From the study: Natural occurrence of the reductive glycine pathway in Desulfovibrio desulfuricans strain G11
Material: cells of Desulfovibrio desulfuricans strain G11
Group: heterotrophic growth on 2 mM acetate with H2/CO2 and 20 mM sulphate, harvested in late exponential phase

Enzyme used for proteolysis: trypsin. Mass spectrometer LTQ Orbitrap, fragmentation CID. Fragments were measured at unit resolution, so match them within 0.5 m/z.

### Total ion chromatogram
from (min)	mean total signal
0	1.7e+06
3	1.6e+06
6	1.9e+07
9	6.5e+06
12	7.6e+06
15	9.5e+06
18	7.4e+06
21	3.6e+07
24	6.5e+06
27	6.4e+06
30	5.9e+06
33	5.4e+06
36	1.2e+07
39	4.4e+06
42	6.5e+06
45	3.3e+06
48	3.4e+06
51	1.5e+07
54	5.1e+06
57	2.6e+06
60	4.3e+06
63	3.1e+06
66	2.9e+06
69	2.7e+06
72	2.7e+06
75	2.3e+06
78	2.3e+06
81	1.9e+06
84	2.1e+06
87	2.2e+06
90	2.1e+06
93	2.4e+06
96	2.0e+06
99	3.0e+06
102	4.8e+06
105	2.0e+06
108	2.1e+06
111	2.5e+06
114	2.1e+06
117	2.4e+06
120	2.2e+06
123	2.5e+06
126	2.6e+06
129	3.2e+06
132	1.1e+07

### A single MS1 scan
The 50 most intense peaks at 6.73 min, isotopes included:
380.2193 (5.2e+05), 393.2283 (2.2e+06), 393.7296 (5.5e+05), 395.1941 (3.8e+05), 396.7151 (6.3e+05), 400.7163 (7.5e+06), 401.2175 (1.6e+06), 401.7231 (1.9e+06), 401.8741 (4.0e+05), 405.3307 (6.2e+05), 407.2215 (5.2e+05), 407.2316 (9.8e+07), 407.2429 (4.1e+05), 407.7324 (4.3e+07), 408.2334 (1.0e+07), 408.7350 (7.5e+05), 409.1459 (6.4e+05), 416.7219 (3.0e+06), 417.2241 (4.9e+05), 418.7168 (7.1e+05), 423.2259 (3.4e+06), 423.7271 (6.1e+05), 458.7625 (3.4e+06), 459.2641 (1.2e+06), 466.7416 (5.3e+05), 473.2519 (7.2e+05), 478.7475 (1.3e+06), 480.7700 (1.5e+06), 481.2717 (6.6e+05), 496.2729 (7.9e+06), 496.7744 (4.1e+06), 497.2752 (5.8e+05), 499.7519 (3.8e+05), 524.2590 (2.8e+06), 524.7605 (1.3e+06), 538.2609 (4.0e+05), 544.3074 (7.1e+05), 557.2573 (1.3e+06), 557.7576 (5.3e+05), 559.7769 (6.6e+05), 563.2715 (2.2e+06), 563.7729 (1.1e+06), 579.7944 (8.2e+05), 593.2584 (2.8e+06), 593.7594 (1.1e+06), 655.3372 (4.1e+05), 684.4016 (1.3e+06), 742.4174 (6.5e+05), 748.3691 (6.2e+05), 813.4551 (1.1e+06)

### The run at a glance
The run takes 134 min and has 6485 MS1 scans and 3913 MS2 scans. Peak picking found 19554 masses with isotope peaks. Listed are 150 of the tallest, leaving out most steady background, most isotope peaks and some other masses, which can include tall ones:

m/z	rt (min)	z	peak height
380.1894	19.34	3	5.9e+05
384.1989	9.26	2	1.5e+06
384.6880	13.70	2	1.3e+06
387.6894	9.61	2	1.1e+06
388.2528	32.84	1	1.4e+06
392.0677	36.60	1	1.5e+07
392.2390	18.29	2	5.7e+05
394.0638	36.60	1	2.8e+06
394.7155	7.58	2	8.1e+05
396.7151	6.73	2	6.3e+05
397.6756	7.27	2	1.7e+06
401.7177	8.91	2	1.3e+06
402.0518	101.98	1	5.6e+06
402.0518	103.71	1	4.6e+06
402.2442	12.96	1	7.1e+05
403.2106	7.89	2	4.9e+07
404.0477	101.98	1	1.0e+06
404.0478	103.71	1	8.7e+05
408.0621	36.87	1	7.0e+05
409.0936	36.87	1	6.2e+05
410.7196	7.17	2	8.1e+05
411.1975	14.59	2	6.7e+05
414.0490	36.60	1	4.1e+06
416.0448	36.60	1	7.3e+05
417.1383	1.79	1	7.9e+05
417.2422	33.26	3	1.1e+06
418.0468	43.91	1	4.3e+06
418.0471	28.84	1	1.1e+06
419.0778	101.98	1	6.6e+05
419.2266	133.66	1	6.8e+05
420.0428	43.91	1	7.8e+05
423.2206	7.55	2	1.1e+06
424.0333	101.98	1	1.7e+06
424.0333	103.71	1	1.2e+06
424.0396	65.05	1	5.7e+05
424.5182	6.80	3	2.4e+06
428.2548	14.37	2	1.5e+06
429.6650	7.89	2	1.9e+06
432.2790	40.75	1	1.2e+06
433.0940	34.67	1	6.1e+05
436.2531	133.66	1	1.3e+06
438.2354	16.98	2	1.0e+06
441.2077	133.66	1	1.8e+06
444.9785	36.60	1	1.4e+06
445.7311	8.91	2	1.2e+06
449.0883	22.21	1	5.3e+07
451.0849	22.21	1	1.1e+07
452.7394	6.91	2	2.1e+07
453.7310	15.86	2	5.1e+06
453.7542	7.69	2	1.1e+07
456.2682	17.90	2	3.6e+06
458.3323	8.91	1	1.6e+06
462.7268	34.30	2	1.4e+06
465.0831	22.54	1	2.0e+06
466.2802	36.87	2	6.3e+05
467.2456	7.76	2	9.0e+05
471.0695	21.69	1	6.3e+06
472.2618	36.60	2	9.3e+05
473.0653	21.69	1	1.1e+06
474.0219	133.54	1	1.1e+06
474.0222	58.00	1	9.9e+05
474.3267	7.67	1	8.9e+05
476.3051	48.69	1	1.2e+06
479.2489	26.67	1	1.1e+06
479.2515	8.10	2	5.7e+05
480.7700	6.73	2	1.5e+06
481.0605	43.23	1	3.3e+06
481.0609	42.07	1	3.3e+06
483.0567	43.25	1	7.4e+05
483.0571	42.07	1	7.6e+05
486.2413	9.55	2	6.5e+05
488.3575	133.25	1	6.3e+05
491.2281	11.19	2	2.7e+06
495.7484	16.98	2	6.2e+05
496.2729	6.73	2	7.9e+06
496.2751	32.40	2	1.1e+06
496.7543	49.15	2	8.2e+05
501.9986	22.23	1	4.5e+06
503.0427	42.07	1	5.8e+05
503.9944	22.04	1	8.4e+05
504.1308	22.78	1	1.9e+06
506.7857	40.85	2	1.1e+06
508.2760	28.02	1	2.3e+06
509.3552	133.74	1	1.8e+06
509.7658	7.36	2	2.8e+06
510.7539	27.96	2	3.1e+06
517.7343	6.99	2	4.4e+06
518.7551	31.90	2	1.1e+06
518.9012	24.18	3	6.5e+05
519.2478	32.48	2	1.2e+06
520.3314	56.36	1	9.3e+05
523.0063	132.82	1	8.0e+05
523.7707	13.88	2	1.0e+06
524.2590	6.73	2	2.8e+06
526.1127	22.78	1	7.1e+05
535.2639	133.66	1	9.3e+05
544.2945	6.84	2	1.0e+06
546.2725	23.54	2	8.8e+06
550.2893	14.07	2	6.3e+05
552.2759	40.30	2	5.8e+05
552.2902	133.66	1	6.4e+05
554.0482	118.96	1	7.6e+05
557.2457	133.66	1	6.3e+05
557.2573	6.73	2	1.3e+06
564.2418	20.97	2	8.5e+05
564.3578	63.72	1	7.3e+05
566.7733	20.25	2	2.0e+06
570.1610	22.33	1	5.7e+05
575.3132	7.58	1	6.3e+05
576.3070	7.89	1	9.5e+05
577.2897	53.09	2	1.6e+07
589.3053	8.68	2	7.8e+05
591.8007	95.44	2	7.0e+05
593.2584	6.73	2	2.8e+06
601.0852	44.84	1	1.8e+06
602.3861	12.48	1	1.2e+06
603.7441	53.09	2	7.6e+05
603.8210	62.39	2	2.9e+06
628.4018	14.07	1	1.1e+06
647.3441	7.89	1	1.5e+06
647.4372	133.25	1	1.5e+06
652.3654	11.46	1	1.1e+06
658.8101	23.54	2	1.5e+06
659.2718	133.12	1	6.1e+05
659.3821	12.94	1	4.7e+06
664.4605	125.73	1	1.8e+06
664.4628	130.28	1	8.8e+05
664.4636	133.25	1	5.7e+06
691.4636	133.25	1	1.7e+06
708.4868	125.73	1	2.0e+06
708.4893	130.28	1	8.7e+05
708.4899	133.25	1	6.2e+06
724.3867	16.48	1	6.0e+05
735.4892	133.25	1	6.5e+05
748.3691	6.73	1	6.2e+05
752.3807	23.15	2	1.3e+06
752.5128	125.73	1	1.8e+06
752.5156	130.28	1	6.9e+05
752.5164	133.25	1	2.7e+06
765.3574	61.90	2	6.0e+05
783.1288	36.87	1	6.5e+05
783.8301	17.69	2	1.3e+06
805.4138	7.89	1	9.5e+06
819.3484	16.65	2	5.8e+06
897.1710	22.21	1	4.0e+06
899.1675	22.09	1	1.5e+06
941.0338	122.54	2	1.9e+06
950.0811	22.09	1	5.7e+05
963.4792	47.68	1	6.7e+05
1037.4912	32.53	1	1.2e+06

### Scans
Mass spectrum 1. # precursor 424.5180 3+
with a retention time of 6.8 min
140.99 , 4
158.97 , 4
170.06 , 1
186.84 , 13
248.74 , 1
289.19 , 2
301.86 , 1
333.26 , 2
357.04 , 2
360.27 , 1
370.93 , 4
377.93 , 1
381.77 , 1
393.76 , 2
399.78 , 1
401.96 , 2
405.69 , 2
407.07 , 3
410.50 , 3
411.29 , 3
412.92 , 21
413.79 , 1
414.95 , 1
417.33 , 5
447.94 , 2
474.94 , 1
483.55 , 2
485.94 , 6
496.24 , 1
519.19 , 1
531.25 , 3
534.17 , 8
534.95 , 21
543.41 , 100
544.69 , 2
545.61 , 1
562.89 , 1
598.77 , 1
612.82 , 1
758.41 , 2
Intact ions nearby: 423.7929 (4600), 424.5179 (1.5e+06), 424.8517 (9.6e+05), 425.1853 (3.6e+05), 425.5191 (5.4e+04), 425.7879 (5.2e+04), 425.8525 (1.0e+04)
Rank 1: GEDGHNMNGAAAK (confidence 99%)
Protein: Adenylyl-sulfate reductase subunit alpha (aprA, A0ABQ0E4A1)
Peak labels:
140.99 , 4 none
158.97 , 4 a2
170.06 , 1 none
186.84 , 13 b2
248.74 , 1 none
289.19 , 2 none
301.86 , 1 none
333.26 , 2 none
357.04 , 2 none
360.27 , 1 none
370.93 , 4 b7^2
377.93 , 1 none
381.77 , 1 none
393.76 , 2 none
399.78 , 1 none
401.96 , 2 none
405.69 , 2 none
407.07 , 3 none
410.50 , 3 none
411.29 , 3 none
412.92 , 21 none
413.79 , 1 none
414.95 , 1 none
417.33 , 5 y5
447.94 , 2 none
474.94 , 1 none
483.55 , 2 none
485.94 , 6 y10^2
496.24 , 1 none
519.19 , 1 none
531.25 , 3 y6
534.17 , 8 y11-H2O^2
534.95 , 21 none
543.41 , 100 y11^2
544.69 , 2 none
545.61 , 1 none
562.89 , 1 none
598.77 , 1 none
612.82 , 1 none
758.41 , 2 none

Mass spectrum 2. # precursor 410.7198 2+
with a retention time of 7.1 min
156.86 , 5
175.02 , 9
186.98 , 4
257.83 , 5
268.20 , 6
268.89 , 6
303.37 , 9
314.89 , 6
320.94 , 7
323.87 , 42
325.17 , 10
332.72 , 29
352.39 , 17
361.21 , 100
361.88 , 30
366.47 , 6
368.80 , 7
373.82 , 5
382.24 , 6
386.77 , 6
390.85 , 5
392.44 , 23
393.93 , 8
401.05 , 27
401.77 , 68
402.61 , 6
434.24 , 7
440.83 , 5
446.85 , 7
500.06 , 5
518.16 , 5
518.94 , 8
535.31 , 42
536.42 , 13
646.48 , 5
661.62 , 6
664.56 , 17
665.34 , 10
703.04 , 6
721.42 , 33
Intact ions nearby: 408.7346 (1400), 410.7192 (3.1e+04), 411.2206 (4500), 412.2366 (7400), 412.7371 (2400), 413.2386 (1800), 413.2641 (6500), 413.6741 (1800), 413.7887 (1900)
Rank 1: VGETMKR (confidence 99%)
Protein: Dissimilatory-type sulfite reductase subunit alpha (dsrA_2, A0ABQ0ECI9)
Peak labels:
156.86 , 5 none
175.02 , 9 y1
186.98 , 4 none
257.83 , 5 none
268.20 , 6 none
268.89 , 6 none
303.37 , 9 y2
314.89 , 6 none
320.94 , 7 none
323.87 , 42 b6^2 or y5-H2O^2
325.17 , 10 none
332.72 , 29 y5^2
352.39 , 17 y6-H2O^2
361.21 , 100 y6^2
361.88 , 30 none
366.47 , 6 none
368.80 , 7 none
373.82 , 5 none
382.24 , 6 none
386.77 , 6 none
390.85 , 5 none
392.44 , 23 none
393.93 , 8 none
401.05 , 27 none
401.77 , 68 parent-H2O^2
402.61 , 6 none
434.24 , 7 y3
440.83 , 5 none
446.85 , 7 none
500.06 , 5 none
518.16 , 5 b5
518.94 , 8 none
535.31 , 42 y4
536.42 , 13 y4 13C
646.48 , 5 none
661.62 , 6 none
664.56 , 17 y5
665.34 , 10 none
703.04 , 6 none
721.42 , 33 y6

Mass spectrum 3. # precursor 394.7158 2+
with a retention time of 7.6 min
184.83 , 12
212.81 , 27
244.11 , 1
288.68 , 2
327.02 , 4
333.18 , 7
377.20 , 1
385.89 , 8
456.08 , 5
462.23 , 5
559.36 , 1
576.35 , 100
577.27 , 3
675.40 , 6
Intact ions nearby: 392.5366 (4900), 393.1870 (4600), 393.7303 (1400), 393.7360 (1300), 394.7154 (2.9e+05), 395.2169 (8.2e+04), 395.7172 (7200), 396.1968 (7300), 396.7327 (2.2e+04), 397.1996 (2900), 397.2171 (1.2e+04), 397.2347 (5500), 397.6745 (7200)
Rank 1: IVNEGTR (confidence 98%)
Protein: Polyribonucleotide nucleotidyltransferase (pnp, A0ABQ0EBN0)
Peak labels:
184.83 , 12 none
212.81 , 27 b2
244.11 , 1 none
288.68 , 2 none
327.02 , 4 b3
333.18 , 7 y3
377.20 , 1 none
385.89 , 8 parent-H2O^2
456.08 , 5 b4
462.23 , 5 y4
559.36 , 1 none
576.35 , 100 y5
577.27 , 3 y5 13C
675.40 , 6 y6

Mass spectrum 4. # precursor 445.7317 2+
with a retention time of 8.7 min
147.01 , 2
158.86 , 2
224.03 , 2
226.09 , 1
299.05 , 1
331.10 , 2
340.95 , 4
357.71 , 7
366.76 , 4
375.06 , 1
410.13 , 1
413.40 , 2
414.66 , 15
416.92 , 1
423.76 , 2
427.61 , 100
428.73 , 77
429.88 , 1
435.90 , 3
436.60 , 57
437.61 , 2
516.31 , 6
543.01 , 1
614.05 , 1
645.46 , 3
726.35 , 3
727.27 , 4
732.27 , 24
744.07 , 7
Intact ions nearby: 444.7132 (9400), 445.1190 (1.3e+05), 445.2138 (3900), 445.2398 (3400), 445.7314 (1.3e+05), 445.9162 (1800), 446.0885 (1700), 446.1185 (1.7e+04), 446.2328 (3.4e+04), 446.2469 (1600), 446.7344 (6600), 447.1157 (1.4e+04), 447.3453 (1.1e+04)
Rank 1: GTSEANAIK (confidence 99%)
Protein: ABC transporter substrate-binding protein (Defa_04420, A0ABQ0E5D5)
Peak labels:
147.01 , 2 none
158.86 , 2 none
224.03 , 2 none
226.09 , 1 none
299.05 , 1 none
331.10 , 2 none
340.95 , 4 none
357.71 , 7 y7-H2O^2
366.76 , 4 y7^2
375.06 , 1 none
410.13 , 1 none
413.40 , 2 none
414.66 , 15 none
416.92 , 1 none
423.76 , 2 none
427.61 , 100 none
428.73 , 77 none
429.88 , 1 none
435.90 , 3 none
436.60 , 57 parent-H2O^2
437.61 , 2 none
516.31 , 6 y5
543.01 , 1 none
614.05 , 1 none
645.46 , 3 y6
726.35 , 3 b8-H2O
727.27 , 4 b8-NH3
732.27 , 24 y7
744.07 , 7 b8

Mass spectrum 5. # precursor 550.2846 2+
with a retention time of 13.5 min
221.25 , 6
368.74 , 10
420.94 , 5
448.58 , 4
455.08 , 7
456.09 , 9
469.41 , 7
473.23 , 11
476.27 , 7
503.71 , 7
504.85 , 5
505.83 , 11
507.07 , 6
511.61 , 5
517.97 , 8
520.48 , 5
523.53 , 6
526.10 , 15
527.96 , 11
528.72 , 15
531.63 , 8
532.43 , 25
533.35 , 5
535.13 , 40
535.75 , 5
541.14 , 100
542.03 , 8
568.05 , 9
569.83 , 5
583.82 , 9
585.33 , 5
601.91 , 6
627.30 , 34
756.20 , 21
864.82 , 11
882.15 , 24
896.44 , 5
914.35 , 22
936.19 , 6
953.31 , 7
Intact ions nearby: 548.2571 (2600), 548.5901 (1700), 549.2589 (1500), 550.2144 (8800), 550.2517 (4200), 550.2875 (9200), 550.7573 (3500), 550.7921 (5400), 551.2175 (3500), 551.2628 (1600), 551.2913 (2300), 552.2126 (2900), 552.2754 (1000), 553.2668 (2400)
Rank 1: ANSAEPQAIAK (confidence 90%)
Protein: ABC transporter substrate-binding protein (Defa_13500, A0ABQ0E841)
Peak labels:
221.25 , 6 none
368.74 , 10 none
420.94 , 5 none
448.58 , 4 none
455.08 , 7 b5-H2O
456.09 , 9 b5-NH3
469.41 , 7 none
473.23 , 11 b5
476.27 , 7 none
503.71 , 7 none
504.85 , 5 none
505.83 , 11 y10-H2O^2
507.07 , 6 none
511.61 , 5 none
517.97 , 8 none
520.48 , 5 none
523.53 , 6 none
526.10 , 15 none
527.96 , 11 none
528.72 , 15 none
531.63 , 8 none
532.43 , 25 none
533.35 , 5 none
535.13 , 40 none
535.75 , 5 none
541.14 , 100 parent-H2O^2
542.03 , 8 none
568.05 , 9 none
569.83 , 5 none
583.82 , 9 none
585.33 , 5 none
601.91 , 6 none
627.30 , 34 y6
756.20 , 21 y7
864.82 , 11 none
882.15 , 24 b9
896.44 , 5 y9-H2O
914.35 , 22 y9
936.19 , 6 b10-NH3
953.31 , 7 b10

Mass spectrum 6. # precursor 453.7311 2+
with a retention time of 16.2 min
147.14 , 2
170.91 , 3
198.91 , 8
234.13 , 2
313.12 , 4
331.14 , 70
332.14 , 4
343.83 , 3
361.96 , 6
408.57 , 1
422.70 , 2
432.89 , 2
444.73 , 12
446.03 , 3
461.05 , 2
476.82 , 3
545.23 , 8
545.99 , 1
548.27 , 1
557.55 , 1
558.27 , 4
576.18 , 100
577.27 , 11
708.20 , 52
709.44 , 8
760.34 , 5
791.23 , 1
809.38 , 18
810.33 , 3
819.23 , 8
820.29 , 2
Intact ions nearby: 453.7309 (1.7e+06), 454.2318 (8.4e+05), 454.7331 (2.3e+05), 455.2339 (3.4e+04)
Rank 1: PTYVDPSK (confidence 99%)
Protein: Adenylyl-sulfate reductase subunit beta (aprB, A0ABQ0E4E0)
Peak labels:
147.14 , 2 none
170.91 , 3 a2
198.91 , 8 b2
234.13 , 2 y2
313.12 , 4 y3-H2O
331.14 , 70 y3
332.14 , 4 none
343.83 , 3 none
361.96 , 6 b3
408.57 , 1 none
422.70 , 2 none
432.89 , 2 none
444.73 , 12 parent-H2O^2
446.03 , 3 y4
461.05 , 2 b4
476.82 , 3 none
545.23 , 8 y5
545.99 , 1 none
548.27 , 1 none
557.55 , 1 none
558.27 , 4 b5-H2O
576.18 , 100 b5
577.27 , 11 b5 13C
708.20 , 52 y6
709.44 , 8 none
760.34 , 5 b7
791.23 , 1 none
809.38 , 18 y7
810.33 , 3 y7 13C
819.23 , 8 none
820.29 , 2 none

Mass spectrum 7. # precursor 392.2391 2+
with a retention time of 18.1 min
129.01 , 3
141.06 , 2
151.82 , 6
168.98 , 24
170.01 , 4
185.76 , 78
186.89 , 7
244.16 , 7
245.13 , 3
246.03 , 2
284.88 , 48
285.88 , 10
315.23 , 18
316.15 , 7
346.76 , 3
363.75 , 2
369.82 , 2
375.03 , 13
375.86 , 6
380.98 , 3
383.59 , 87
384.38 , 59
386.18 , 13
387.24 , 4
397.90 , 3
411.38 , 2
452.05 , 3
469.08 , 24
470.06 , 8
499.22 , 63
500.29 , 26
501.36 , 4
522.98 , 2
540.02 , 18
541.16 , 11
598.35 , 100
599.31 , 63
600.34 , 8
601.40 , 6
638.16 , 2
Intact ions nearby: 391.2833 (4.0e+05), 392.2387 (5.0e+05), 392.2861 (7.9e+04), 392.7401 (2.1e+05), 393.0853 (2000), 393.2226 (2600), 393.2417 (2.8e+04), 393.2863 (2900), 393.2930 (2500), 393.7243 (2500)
Rank 1: GQVLAAPK (confidence 99%)
Protein: Elongation factor Tu (tuf, A0ABQ0E6E8)
Peak labels:
129.01 , 3 y1-H2O
141.06 , 2 none
151.82 , 6 none
168.98 , 24 b2-NH3
170.01 , 4 none
185.76 , 78 b2
186.89 , 7 none
244.16 , 7 y2
245.13 , 3 none
246.03 , 2 none
284.88 , 48 b3
285.88 , 10 none
315.23 , 18 y3
316.15 , 7 none
346.76 , 3 none
363.75 , 2 y7^2
369.82 , 2 none
375.03 , 13 none
375.86 , 6 none
380.98 , 3 b4-NH3
383.59 , 87 parent-H2O^2
384.38 , 59 none
386.18 , 13 y4
387.24 , 4 y4 13C
397.90 , 3 none
411.38 , 2 none
452.05 , 3 b5-NH3
469.08 , 24 b5
470.06 , 8 b5 13C
499.22 , 63 y5
500.29 , 26 y5 13C
501.36 , 4 none
522.98 , 2 none
540.02 , 18 b6
541.16 , 11 none
598.35 , 100 y6
599.31 , 63 none
600.34 , 8 none
601.40 , 6 none
638.16 , 2 none

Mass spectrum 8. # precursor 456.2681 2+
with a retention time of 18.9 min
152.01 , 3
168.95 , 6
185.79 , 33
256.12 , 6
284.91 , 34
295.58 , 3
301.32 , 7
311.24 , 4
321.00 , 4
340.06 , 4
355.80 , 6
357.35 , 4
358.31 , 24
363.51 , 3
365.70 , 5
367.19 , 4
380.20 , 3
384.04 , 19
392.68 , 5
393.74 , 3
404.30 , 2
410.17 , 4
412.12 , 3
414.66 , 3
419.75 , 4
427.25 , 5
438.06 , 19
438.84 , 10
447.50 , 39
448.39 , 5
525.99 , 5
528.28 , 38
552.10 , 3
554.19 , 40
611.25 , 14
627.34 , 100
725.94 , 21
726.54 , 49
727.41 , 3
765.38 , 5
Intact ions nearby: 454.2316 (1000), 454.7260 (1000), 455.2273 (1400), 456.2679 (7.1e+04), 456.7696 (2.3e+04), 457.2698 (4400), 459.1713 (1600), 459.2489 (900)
Rank 1: GQVVAVGPGK (confidence 99%)
Protein: Co-chaperonin GroES (groES, A0ABQ0E6B4)
Peak labels:
152.01 , 3 none
168.95 , 6 b2-NH3
185.79 , 33 none
256.12 , 6 none
284.91 , 34 b3
295.58 , 3 none
301.32 , 7 y3
311.24 , 4 none
321.00 , 4 none
340.06 , 4 y4-H2O
355.80 , 6 none
357.35 , 4 none
358.31 , 24 y4
363.51 , 3 none
365.70 , 5 none
367.19 , 4 b4-NH3
380.20 , 3 none
384.04 , 19 b4
392.68 , 5 none
393.74 , 3 none
404.30 , 2 none
410.17 , 4 none
412.12 , 3 none
414.66 , 3 none
419.75 , 4 none
427.25 , 5 a5
438.06 , 19 b5-NH3
438.84 , 10 none
447.50 , 39 parent-H2O^2
448.39 , 5 none
525.99 , 5 none
528.28 , 38 y6
552.10 , 3 none
554.19 , 40 b6
611.25 , 14 b7
627.34 , 100 y7
725.94 , 21 none
726.54 , 49 y8
727.41 , 3 y8 13C
765.38 , 5 b9

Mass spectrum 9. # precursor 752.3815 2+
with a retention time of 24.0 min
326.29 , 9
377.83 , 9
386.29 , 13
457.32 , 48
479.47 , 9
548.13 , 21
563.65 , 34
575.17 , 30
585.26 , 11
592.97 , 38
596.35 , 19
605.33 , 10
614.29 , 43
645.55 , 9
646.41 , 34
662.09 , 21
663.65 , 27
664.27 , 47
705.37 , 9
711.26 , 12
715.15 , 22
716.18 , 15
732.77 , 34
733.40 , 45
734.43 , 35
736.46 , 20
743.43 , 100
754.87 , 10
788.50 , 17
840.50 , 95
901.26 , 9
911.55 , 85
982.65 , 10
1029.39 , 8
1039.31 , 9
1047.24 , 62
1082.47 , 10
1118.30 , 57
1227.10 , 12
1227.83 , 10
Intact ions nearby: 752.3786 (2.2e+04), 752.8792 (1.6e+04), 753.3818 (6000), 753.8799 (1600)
Rank 1: IYTSGAASPAQAPNR (confidence 99%)
Protein: NifB/NifX family molybdenum-iron cluster-binding protein (Defa_03290, A0ABQ0E5B5)
Peak labels:
326.29 , 9 none
377.83 , 9 none
386.29 , 13 y3
457.32 , 48 y4
479.47 , 9 none
548.13 , 21 none
563.65 , 34 y12^2
575.17 , 30 b6-H2O
585.26 , 11 y5
592.97 , 38 none
596.35 , 19 none
605.33 , 10 y13-H2O^2
614.29 , 43 y13^2
645.55 , 9 none
646.41 , 34 b7-H2O
662.09 , 21 none
663.65 , 27 none
664.27 , 47 b7
705.37 , 9 none
711.26 , 12 none
715.15 , 22 none
716.18 , 15 none
732.77 , 34 none
733.40 , 45 b8-H2O
734.43 , 35 none
736.46 , 20 y7-NH3
743.43 , 100 parent-H2O^2
754.87 , 10 none
788.50 , 17 none
840.50 , 95 y8
901.26 , 9 none
911.55 , 85 y9
982.65 , 10 y10
1029.39 , 8 b11-H2O
1039.31 , 9 y11
1047.24 , 62 none
1082.47 , 10 none
1118.30 , 57 none
1227.10 , 12 none
1227.83 , 10 y13

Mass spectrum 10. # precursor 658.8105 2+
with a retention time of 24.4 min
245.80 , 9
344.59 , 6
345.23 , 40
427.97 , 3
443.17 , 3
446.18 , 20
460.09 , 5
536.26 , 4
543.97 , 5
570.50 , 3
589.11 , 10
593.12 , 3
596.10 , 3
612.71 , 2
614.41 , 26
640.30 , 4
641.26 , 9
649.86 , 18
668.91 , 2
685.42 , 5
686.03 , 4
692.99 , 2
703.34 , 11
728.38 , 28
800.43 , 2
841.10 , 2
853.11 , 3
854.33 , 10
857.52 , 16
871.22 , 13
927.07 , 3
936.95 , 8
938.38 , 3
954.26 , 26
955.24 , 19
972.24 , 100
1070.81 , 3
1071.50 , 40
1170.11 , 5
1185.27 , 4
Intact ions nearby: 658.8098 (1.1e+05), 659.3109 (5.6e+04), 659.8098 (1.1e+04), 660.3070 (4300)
Rank 1: MNVDENPATPTK (confidence 99%)
Protein: Thioredoxin (trxA, A0ABQ0E867)
Peak labels:
245.80 , 9 b2
344.59 , 6 none
345.23 , 40 y3
427.97 , 3 none
443.17 , 3 b4-NH3
446.18 , 20 y4
460.09 , 5 b4
536.26 , 4 y10^2
543.97 , 5 none
570.50 , 3 none
589.11 , 10 b5
593.12 , 3 y11^2
596.10 , 3 none
612.71 , 2 none
614.41 , 26 y6
640.30 , 4 none
641.26 , 9 none
649.86 , 18 parent-H2O^2
668.91 , 2 none
685.42 , 5 none
686.03 , 4 b6-NH3
692.99 , 2 none
703.34 , 11 b6
728.38 , 28 y7
800.43 , 2 b7
841.10 , 2 none
853.11 , 3 none
854.33 , 10 b8-NH3
857.52 , 16 y8
871.22 , 13 b8
927.07 , 3 none
936.95 , 8 none
938.38 , 3 none
954.26 , 26 b9-H2O
955.24 , 19 b9-H2O 13C
972.24 , 100 y9 or b9
1070.81 , 3 none
1071.50 , 40 y10
1170.11 , 5 none
1185.27 , 4 none

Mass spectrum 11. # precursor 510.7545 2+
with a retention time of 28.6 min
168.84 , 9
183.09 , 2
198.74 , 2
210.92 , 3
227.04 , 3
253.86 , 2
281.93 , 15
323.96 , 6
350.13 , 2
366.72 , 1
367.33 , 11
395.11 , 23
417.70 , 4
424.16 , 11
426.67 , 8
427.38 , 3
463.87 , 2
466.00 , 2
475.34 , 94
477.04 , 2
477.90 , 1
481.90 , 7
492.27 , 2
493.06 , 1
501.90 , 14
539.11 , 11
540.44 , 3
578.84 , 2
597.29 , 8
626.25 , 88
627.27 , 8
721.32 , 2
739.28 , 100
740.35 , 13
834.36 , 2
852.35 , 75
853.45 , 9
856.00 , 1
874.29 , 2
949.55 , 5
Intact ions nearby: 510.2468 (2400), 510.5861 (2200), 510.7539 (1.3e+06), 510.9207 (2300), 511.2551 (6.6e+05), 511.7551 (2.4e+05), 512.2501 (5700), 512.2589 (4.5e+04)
Rank 1: APILSDSSCK (confidence 99%)
Protein: Serine protease 1 (PRSS1, P00760, Bos taurus), a common contaminant
Peak labels:
168.84 , 9 b2
183.09 , 2 none
198.74 , 2 none
210.92 , 3 none
227.04 , 3 none
253.86 , 2 none
281.93 , 15 b3
323.96 , 6 none
350.13 , 2 none
366.72 , 1 none
367.33 , 11 a4
395.11 , 23 b4
417.70 , 4 y8-H2O^2
424.16 , 11 y4
426.67 , 8 y8^2
427.38 , 3 none
463.87 , 2 none
466.00 , 2 none
475.34 , 94 y9^2
477.04 , 2 none
477.90 , 1 none
481.90 , 7 none
492.27 , 2 none
493.06 , 1 none
501.90 , 14 parent-H2O^2
539.11 , 11 y5
540.44 , 3 none
578.84 , 2 none
597.29 , 8 b6
626.25 , 88 y6
627.27 , 8 y6 13C
721.32 , 2 y7-H2O
739.28 , 100 y7
740.35 , 13 y7 13C
834.36 , 2 none
852.35 , 75 y8
853.45 , 9 y8 13C
856.00 , 1 none
874.29 , 2 b9
949.55 , 5 y9

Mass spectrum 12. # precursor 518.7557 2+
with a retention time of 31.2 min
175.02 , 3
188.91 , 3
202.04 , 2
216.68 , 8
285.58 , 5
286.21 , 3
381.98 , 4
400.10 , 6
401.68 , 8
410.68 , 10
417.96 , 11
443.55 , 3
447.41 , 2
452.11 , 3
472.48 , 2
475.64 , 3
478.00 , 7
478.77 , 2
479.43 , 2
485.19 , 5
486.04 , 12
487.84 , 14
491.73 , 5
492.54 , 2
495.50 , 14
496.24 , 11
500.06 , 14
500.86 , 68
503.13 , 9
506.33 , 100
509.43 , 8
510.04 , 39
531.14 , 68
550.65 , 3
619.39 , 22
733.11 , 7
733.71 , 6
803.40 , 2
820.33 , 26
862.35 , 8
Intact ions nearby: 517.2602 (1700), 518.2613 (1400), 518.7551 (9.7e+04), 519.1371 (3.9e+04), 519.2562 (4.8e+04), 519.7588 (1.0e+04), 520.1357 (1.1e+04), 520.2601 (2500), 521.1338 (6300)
Rank 1: DTSNLPAYR (confidence 99%)
Protein: Branched-chain amino acid ABC transporter substrate-binding protein (Defa_08580, A0ABQ0E7C3)
Peak labels:
175.02 , 3 y1
188.91 , 3 a2
202.04 , 2 none
216.68 , 8 none
285.58 , 5 none
286.21 , 3 b3-H2O
381.98 , 4 none
400.10 , 6 b4-H2O
401.68 , 8 y7-H2O^2
410.68 , 10 y7^2
417.96 , 11 b4
443.55 , 3 none
447.41 , 2 none
452.11 , 3 none
472.48 , 2 none
475.64 , 3 none
478.00 , 7 none
478.77 , 2 none
479.43 , 2 none
485.19 , 5 none
486.04 , 12 none
487.84 , 14 none
491.73 , 5 none
492.54 , 2 none
495.50 , 14 none
496.24 , 11 none
500.06 , 14 none
500.86 , 68 none
503.13 , 9 a5
506.33 , 100 y4
509.43 , 8 none
510.04 , 39 parent-H2O^2
531.14 , 68 b5
550.65 , 3 none
619.39 , 22 y5
733.11 , 7 none
733.71 , 6 none
803.40 , 2 y7-NH3
820.33 , 26 y7
862.35 , 8 b8

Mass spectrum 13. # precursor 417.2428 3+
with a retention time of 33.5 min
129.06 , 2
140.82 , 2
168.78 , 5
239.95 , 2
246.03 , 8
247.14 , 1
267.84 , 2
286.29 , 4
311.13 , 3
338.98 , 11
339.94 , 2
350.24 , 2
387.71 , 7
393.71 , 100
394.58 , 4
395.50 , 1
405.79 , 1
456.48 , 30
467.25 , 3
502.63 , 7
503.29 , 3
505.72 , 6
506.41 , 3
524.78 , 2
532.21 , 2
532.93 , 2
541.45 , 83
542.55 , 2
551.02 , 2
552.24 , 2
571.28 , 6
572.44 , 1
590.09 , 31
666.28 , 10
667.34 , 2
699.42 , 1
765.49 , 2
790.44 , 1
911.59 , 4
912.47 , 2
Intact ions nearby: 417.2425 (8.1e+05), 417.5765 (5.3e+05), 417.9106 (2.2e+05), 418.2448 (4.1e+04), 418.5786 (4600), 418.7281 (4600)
Rank 1: APAVPDKPVEVK (confidence 99%)
Protein: Cytochrome c3 family protein (Defa_01760, A0ABQ0E4Q9)
Peak labels:
129.06 , 2 none
140.82 , 2 none
168.78 , 5 b2
239.95 , 2 b3
246.03 , 8 y2
247.14 , 1 none
267.84 , 2 none
286.29 , 4 y5^2
311.13 , 3 a4
338.98 , 11 b4
339.94 , 2 none
350.24 , 2 y6^2
387.71 , 7 none
393.71 , 100 y11^3
394.58 , 4 none
395.50 , 1 none
405.79 , 1 none
456.48 , 30 y8^2
467.25 , 3 none
502.63 , 7 b10^2
503.29 , 3 none
505.72 , 6 y9^2
506.41 , 3 none
524.78 , 2 none
532.21 , 2 none
532.93 , 2 none
541.45 , 83 y10^2
542.55 , 2 none
551.02 , 2 none
552.24 , 2 none
571.28 , 6 y5
572.44 , 1 y5 13C
590.09 , 31 y11^2
666.28 , 10 none
667.34 , 2 none
699.42 , 1 none
765.49 , 2 none
790.44 , 1 none
911.59 , 4 y8
912.47 , 2 y8 13C

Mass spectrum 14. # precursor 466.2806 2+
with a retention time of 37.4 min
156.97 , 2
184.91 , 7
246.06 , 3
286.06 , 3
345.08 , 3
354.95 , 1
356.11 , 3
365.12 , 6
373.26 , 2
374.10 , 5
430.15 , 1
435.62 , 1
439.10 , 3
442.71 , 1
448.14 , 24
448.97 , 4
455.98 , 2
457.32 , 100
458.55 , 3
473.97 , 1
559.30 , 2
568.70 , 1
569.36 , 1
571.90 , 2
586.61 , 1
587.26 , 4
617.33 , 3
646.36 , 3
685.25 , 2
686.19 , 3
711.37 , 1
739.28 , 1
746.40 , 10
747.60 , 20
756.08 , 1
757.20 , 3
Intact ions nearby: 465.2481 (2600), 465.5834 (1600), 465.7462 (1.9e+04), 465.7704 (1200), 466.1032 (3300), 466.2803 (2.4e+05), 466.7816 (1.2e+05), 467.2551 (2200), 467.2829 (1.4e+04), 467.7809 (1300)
Rank 1: ALTSTIVAR (confidence 99%)
Protein: Aldehyde ferredoxin oxidoreductase C-terminal domain-containing protein (Defa_04250, A0ABQ0E5E6)
Peak labels:
156.97 , 2 none
184.91 , 7 b2
246.06 , 3 y2
286.06 , 3 b3
345.08 , 3 y3
354.95 , 1 none
356.11 , 3 none
365.12 , 6 none
373.26 , 2 none
374.10 , 5 y7^2
430.15 , 1 none
435.62 , 1 none
439.10 , 3 none
442.71 , 1 none
448.14 , 24 none
448.97 , 4 none
455.98 , 2 none
457.32 , 100 parent-H2O^2
458.55 , 3 none
473.97 , 1 none
559.30 , 2 none
568.70 , 1 none
569.36 , 1 none
571.90 , 2 none
586.61 , 1 none
587.26 , 4 b6
617.33 , 3 none
646.36 , 3 y6
685.25 , 2 none
686.19 , 3 b7
711.37 , 1 none
739.28 , 1 none
746.40 , 10 none
747.60 , 20 y7
756.08 , 1 none
757.20 , 3 b8

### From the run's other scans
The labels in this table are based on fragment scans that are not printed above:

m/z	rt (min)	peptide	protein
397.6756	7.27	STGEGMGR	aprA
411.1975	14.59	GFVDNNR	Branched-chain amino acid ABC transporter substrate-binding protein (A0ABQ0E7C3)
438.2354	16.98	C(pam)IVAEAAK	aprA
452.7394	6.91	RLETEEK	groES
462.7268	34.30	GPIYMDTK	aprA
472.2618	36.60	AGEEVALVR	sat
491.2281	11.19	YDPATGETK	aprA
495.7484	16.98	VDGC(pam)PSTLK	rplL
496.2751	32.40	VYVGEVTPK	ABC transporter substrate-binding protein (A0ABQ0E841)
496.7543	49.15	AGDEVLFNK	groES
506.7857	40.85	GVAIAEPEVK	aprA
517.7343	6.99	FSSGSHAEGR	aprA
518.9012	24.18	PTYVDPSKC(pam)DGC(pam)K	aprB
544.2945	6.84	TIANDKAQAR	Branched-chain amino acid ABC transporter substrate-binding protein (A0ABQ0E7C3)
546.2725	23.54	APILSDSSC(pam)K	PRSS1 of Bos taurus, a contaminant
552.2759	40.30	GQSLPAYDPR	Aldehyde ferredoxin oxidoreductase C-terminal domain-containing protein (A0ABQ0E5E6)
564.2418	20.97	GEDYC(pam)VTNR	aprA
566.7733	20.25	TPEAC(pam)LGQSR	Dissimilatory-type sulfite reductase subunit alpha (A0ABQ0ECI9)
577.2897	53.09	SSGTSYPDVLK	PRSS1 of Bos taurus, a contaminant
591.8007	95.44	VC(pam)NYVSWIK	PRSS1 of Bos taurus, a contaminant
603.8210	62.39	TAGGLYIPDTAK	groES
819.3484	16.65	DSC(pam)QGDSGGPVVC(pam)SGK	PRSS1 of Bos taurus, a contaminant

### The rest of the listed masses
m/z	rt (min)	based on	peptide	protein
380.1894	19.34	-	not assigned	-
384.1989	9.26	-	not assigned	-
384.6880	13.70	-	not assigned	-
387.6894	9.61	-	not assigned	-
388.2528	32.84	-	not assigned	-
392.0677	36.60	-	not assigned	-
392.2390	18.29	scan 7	GQVLAAPK	tuf
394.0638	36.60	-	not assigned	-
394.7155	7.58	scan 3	IVNEGTR	pnp
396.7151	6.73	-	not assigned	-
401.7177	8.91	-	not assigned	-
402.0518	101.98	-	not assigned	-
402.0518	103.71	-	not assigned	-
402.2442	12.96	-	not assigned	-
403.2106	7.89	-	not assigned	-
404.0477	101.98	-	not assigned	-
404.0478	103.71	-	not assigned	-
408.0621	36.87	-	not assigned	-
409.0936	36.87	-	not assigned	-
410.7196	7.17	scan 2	VGETMKR	Dissimilatory-type sulfite reductase subunit alpha (A0ABQ0ECI9)
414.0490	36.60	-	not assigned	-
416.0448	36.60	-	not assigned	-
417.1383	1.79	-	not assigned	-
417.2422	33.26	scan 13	APAVPDKPVEVK	Cytochrome c3 family protein (A0ABQ0E4Q9)
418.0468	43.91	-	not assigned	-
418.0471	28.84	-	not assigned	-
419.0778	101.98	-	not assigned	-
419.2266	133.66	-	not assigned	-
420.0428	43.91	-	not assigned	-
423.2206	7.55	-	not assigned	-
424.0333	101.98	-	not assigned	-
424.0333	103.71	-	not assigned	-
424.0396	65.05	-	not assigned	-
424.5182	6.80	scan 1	GEDGHNMNGAAAK	aprA
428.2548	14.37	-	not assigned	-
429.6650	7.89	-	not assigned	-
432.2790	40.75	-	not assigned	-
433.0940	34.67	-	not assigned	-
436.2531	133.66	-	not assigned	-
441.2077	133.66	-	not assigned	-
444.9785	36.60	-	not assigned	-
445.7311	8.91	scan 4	GTSEANAIK	ABC transporter substrate-binding protein (A0ABQ0E5D5)
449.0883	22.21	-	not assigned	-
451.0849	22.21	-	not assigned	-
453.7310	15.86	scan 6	PTYVDPSK	aprB
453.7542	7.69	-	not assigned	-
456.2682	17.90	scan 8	GQVVAVGPGK	groES
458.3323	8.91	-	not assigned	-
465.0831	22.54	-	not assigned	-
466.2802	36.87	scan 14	ALTSTIVAR	Aldehyde ferredoxin oxidoreductase C-terminal domain-containing protein (A0ABQ0E5E6)
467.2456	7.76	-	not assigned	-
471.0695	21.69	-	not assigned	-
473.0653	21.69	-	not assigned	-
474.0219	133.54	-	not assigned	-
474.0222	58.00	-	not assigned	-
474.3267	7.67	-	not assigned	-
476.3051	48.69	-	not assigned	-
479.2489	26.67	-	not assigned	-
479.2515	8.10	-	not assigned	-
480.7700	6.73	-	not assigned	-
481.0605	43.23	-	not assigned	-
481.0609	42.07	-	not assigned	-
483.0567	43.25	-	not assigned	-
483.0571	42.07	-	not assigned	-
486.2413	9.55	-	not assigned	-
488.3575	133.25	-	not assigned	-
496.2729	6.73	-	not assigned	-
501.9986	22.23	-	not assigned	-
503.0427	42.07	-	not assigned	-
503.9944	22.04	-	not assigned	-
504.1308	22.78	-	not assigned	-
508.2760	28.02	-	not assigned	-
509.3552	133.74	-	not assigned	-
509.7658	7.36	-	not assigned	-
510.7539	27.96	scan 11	APILSDSSCK	PRSS1 of Bos taurus, a contaminant
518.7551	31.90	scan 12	DTSNLPAYR	Branched-chain amino acid ABC transporter substrate-binding protein (A0ABQ0E7C3)
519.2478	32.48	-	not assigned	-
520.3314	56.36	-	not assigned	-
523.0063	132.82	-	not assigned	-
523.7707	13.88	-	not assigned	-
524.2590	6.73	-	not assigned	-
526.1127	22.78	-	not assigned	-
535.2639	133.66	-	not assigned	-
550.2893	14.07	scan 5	ANSAEPQAIAK	ABC transporter substrate-binding protein (A0ABQ0E841)
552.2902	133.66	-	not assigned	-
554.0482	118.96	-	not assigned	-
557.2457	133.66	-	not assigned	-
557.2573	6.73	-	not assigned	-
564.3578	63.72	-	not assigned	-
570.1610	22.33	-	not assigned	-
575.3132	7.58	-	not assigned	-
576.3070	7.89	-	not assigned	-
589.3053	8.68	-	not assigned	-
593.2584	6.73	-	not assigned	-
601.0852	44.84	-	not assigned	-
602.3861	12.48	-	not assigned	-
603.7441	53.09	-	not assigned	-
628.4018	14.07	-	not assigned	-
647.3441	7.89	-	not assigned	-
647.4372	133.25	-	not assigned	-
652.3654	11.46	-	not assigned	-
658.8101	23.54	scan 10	MNVDENPATPTK	trxA
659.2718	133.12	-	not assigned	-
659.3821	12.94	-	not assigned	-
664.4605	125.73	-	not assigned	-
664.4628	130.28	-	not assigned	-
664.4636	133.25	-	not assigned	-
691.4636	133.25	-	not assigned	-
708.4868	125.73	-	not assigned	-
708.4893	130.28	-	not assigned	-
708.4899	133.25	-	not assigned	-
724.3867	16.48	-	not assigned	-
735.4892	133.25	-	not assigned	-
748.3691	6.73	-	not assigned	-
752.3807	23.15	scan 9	IYTSGAASPAQAPNR	NifB/NifX family molybdenum-iron cluster-binding protein (A0ABQ0E5B5)
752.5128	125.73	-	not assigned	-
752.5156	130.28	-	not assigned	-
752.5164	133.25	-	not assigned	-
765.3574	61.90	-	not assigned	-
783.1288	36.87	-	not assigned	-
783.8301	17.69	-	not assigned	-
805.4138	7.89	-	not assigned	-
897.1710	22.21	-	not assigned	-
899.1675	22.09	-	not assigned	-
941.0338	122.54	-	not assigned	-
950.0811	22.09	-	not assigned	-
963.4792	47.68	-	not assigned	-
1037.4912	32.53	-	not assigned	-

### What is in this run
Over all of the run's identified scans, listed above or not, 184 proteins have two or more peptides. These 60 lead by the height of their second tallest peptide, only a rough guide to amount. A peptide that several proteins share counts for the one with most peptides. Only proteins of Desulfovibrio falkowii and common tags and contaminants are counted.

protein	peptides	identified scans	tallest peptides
Serine protease 1 (PRSS1, P00760, Bos taurus), a common contaminant	13	42	1.6e+07 8.8e+06 5.8e+06
Co-chaperonin GroES (groES, A0ABQ0E6B4)	10	28	2.1e+07 3.6e+06 2.9e+06
Adenylyl-sulfate reductase subunit alpha (aprA, A0ABQ0E4A1)	34	67	4.4e+06 2.7e+06 2.4e+06
Branched-chain amino acid ABC transporter substrate-binding protein (Defa_08580, A0ABQ0E7C3)	16	24	1.1e+06 1.0e+06 6.7e+05
Sulfate adenylyltransferase (sat, A0ABQ0EAQ0)	16	23	3.0e+06 9.8e+05 9.3e+05
Dissimilatory-type sulfite reductase subunit alpha (dsrA_2, A0ABQ0ECI9)	15	26	2.0e+06 8.1e+05 3.6e+05
Adenylyl-sulfate reductase subunit beta (aprB, A0ABQ0E4E0)	6	12	5.1e+06 6.5e+05 2.9e+04
Aldehyde ferredoxin oxidoreductase C-terminal domain-containing protein (Defa_04250, A0ABQ0E5E6)	16	23	6.4e+05 6.3e+05 5.8e+05
ABC transporter substrate-binding protein (Defa_13500, A0ABQ0E841)	8	14	1.1e+06 6.3e+05 2.0e+05
Large ribosomal subunit protein bL12 (rplL, A0ABQ0E6H2)	8	20	6.6e+05 6.2e+05 2.8e+05
ATP synthase subunit alpha (atpA, A0ABQ0ECV4)	11	15	7.5e+06 4.0e+05 1.9e+05
Keratin, type II cytoskeletal 1 (KRT1, P04264, Homo sapiens), a common contaminant	13	16	7.2e+05 3.9e+05 2.7e+05
Elongation factor Tu (tuf, A0ABQ0E6E8)	8	11	5.7e+05 3.6e+05 1.6e+05
Cytochrome c3 family protein (Defa_01760, A0ABQ0E4Q9)	5	9	1.1e+06 3.6e+05 1.5e+04
Bacterioferritin (Defa_09500, A0ABQ0E6V6)	7	10	4.7e+05 3.3e+05 1.9e+05
Nickel-dependent hydrogenase large subunit (Defa_13760, A0ABQ0E852)	9	10	3.4e+06 2.9e+05 2.5e+05
ABC transporter substrate-binding protein (Defa_04420, A0ABQ0E5D5)	13	16	1.2e+06 2.5e+05 1.3e+05
Adenylate kinase (adk, A0ABQ0E4Z5)	6	8	4.7e+05 2.5e+05 3.4e+04
Keratin, type I cytoskeletal 9 (KRT9, P35527, Homo sapiens), a common contaminant	6	8	2.9e+05 2.3e+05 1.6e+05
Dissimilatory-type sulfite reductase subunit beta (dsrB_1, A0ABQ0E8Y1)	11	14	3.0e+05 2.2e+05 1.8e+05
Iron-containing alcohol dehydrogenase (Defa_02480, A0ABQ0E565)	11	15	4.5e+05 2.1e+05 1.8e+05
Response regulator (Defa_17200, A0ABQ0E978)	8	13	2.3e+05 2.1e+05 1.9e+05
DUF465 domain-containing protein (Defa_02930, A0ABQ0E5B4)	5	6	4.1e+05 2.1e+05 1.6e+04
FAD-dependent oxidoreductase (Defa_00580, A0ABQ0E4D7)	8	11	3.3e+05 2.0e+05 1.4e+05
Small ribosomal subunit protein bS1 (Defa_27700, A0ABQ0ECD6)	6	6	3.0e+05 2.0e+05 9.0e+04
Desulfoferrodoxin (Defa_01790, A0ABQ0E4V9)	4	10	2.0e+05 1.9e+05 1.5e+05
NifB/NifX family molybdenum-iron cluster-binding protein (Defa_03290, A0ABQ0E5B5)	4	7	1.3e+06 1.8e+05 6.1e+04
RNA-binding protein (Defa_01700, A0ABQ0E4P3)	2	3	9.8e+07 1.8e+05
Thioredoxin (trxA, A0ABQ0E867)	6	14	1.5e+06 1.7e+05 4.0e+04
TusE/DsrC/DsvC family sulfur relay protein (Defa_02750, A0ABQ0E4Z1)	4	9	4.3e+05 1.5e+05 5.5e+04
Hydrogenase iron-sulfur subunit (Defa_00590, A0ABQ0E4F5)	11	13	1.3e+05 1.2e+05 7.8e+04
Small ribosomal subunit protein bS16 (rpsP, A0ABQ0E5C9)	2	2	4.3e+05 1.2e+05
Keratin, type I cytoskeletal 10 (KRT10, P13645, Homo sapiens), a common contaminant	9	11	1.6e+05 9.9e+04 4.0e+04
Basic amino acid ABC transporter substrate-binding protein (Defa_19490, A0ABQ0EA18)	5	8	1.3e+05 9.1e+04 8.4e+04
Large ribosomal subunit protein bL25 (rplY, A0ABQ0E720)	5	6	9.5e+04 8.7e+04 2.5e+04
Large ribosomal subunit protein bL17 (rplQ, A0ABQ0E987)	5	5	5.3e+05 8.6e+04 1.9e+04
Rubrerythrin family protein (Defa_19030, A0ABQ0E9H8)	8	12	1.8e+05 8.5e+04 5.7e+04
Trigger factor (tig, A0ABQ0E9B9)	6	6	1.0e+05 8.5e+04 6.9e+04
C-GCAxxG-C-C family (Seleno)protein (Defa_00360, A0ABQ0E491)	3	3	2.2e+05 7.4e+04 2500
glycine dehydrogenase (aminomethyl-transferring) (gcvPB, A0ABQ0E8X6)	4	4	2.2e+05 7.1e+04 6700
Cytochrome c3 family protein (Defa_21250, A0ABQ0EAE4)	3	3	3.4e+05 7.0e+04 2800
Large ribosomal subunit protein uL29 (rpmC, A0ABQ0E9A6)	4	6	2.9e+05 6.9e+04 0
Ketol-acid reductoisomerase (NADP(+)) (ilvC, A0ABQ0E4Z3)	6	6	3.3e+05 6.8e+04 1.2e+04
Cupin domain-containing protein (Defa_25170, A0ABQ0EBG0)	4	5	1.9e+05 6.6e+04 0
Large ribosomal subunit protein bL9 (rplI, A0ABQ0E4Q3)	5	6	7.0e+04 6.5e+04 1.6e+04
Chaperonin GroEL (groL, A0ABQ0E6C8)	14	16	9.0e+04 6.4e+04 4.4e+04
RNA-binding protein (Defa_02640, A0ABQ0E518)	3	3	3.4e+06 6.4e+04 7100
Hydroxylamine reductase (hcp, A0ABQ0E562)	8	9	1.3e+05 5.8e+04 2.3e+04
Cell division protein ZapB (Defa_06190, A0ABQ0E5W1)	4	4	6.4e+04 5.7e+04 3.9e+04
ABC transporter substrate-binding protein (Defa_21510, A0ABQ0EA52)	3	4	2.8e+05 5.3e+04 0
Peptidyl-prolyl cis-trans isomerase (Defa_17950, A0ABQ0E9F6)	5	5	7.0e+04 5.0e+04 4.5e+04
inorganic diphosphatase (Defa_15280, A0ABQ0E8F7)	6	7	3.8e+05 4.7e+04 4.0e+04
Dissimilatory sulfite reductase D family protein (Defa_28110, A0ABQ0EBZ1)	4	11	1.3e+05 4.5e+04 2.4e+04
Small ribosomal subunit protein uS15 (rpsO, A0ABQ0EBW2)	2	2	7.8e+04 4.2e+04
Polyribonucleotide nucleotidyltransferase (pnp, A0ABQ0EBN0)	9	10	8.1e+05 4.1e+04 3.6e+04
Keratin, type II cytoskeletal 2 epidermal (KRT2, P35908, Homo sapiens), a common contaminant	8	8	7.8e+04 4.1e+04 1.7e+04
NADPH-dependent glutamate synthase (gltA, A0ABQ0E4Q5)	3	6	1.6e+05 4.0e+04 1.8e+04
Chaperone protein DnaK (dnaK, A0ABQ0E4B6)	5	5	1.5e+05 4.0e+04 6200
Peptidyl-prolyl cis-trans isomerase (Defa_26560, A0ABQ0EBI6)	3	4	5.4e+04 3.9e+04 3.8e+04
Formate--tetrahydrofolate ligase (fhs, A0ABQ0E724)	2	2	1.0e+05 3.7e+04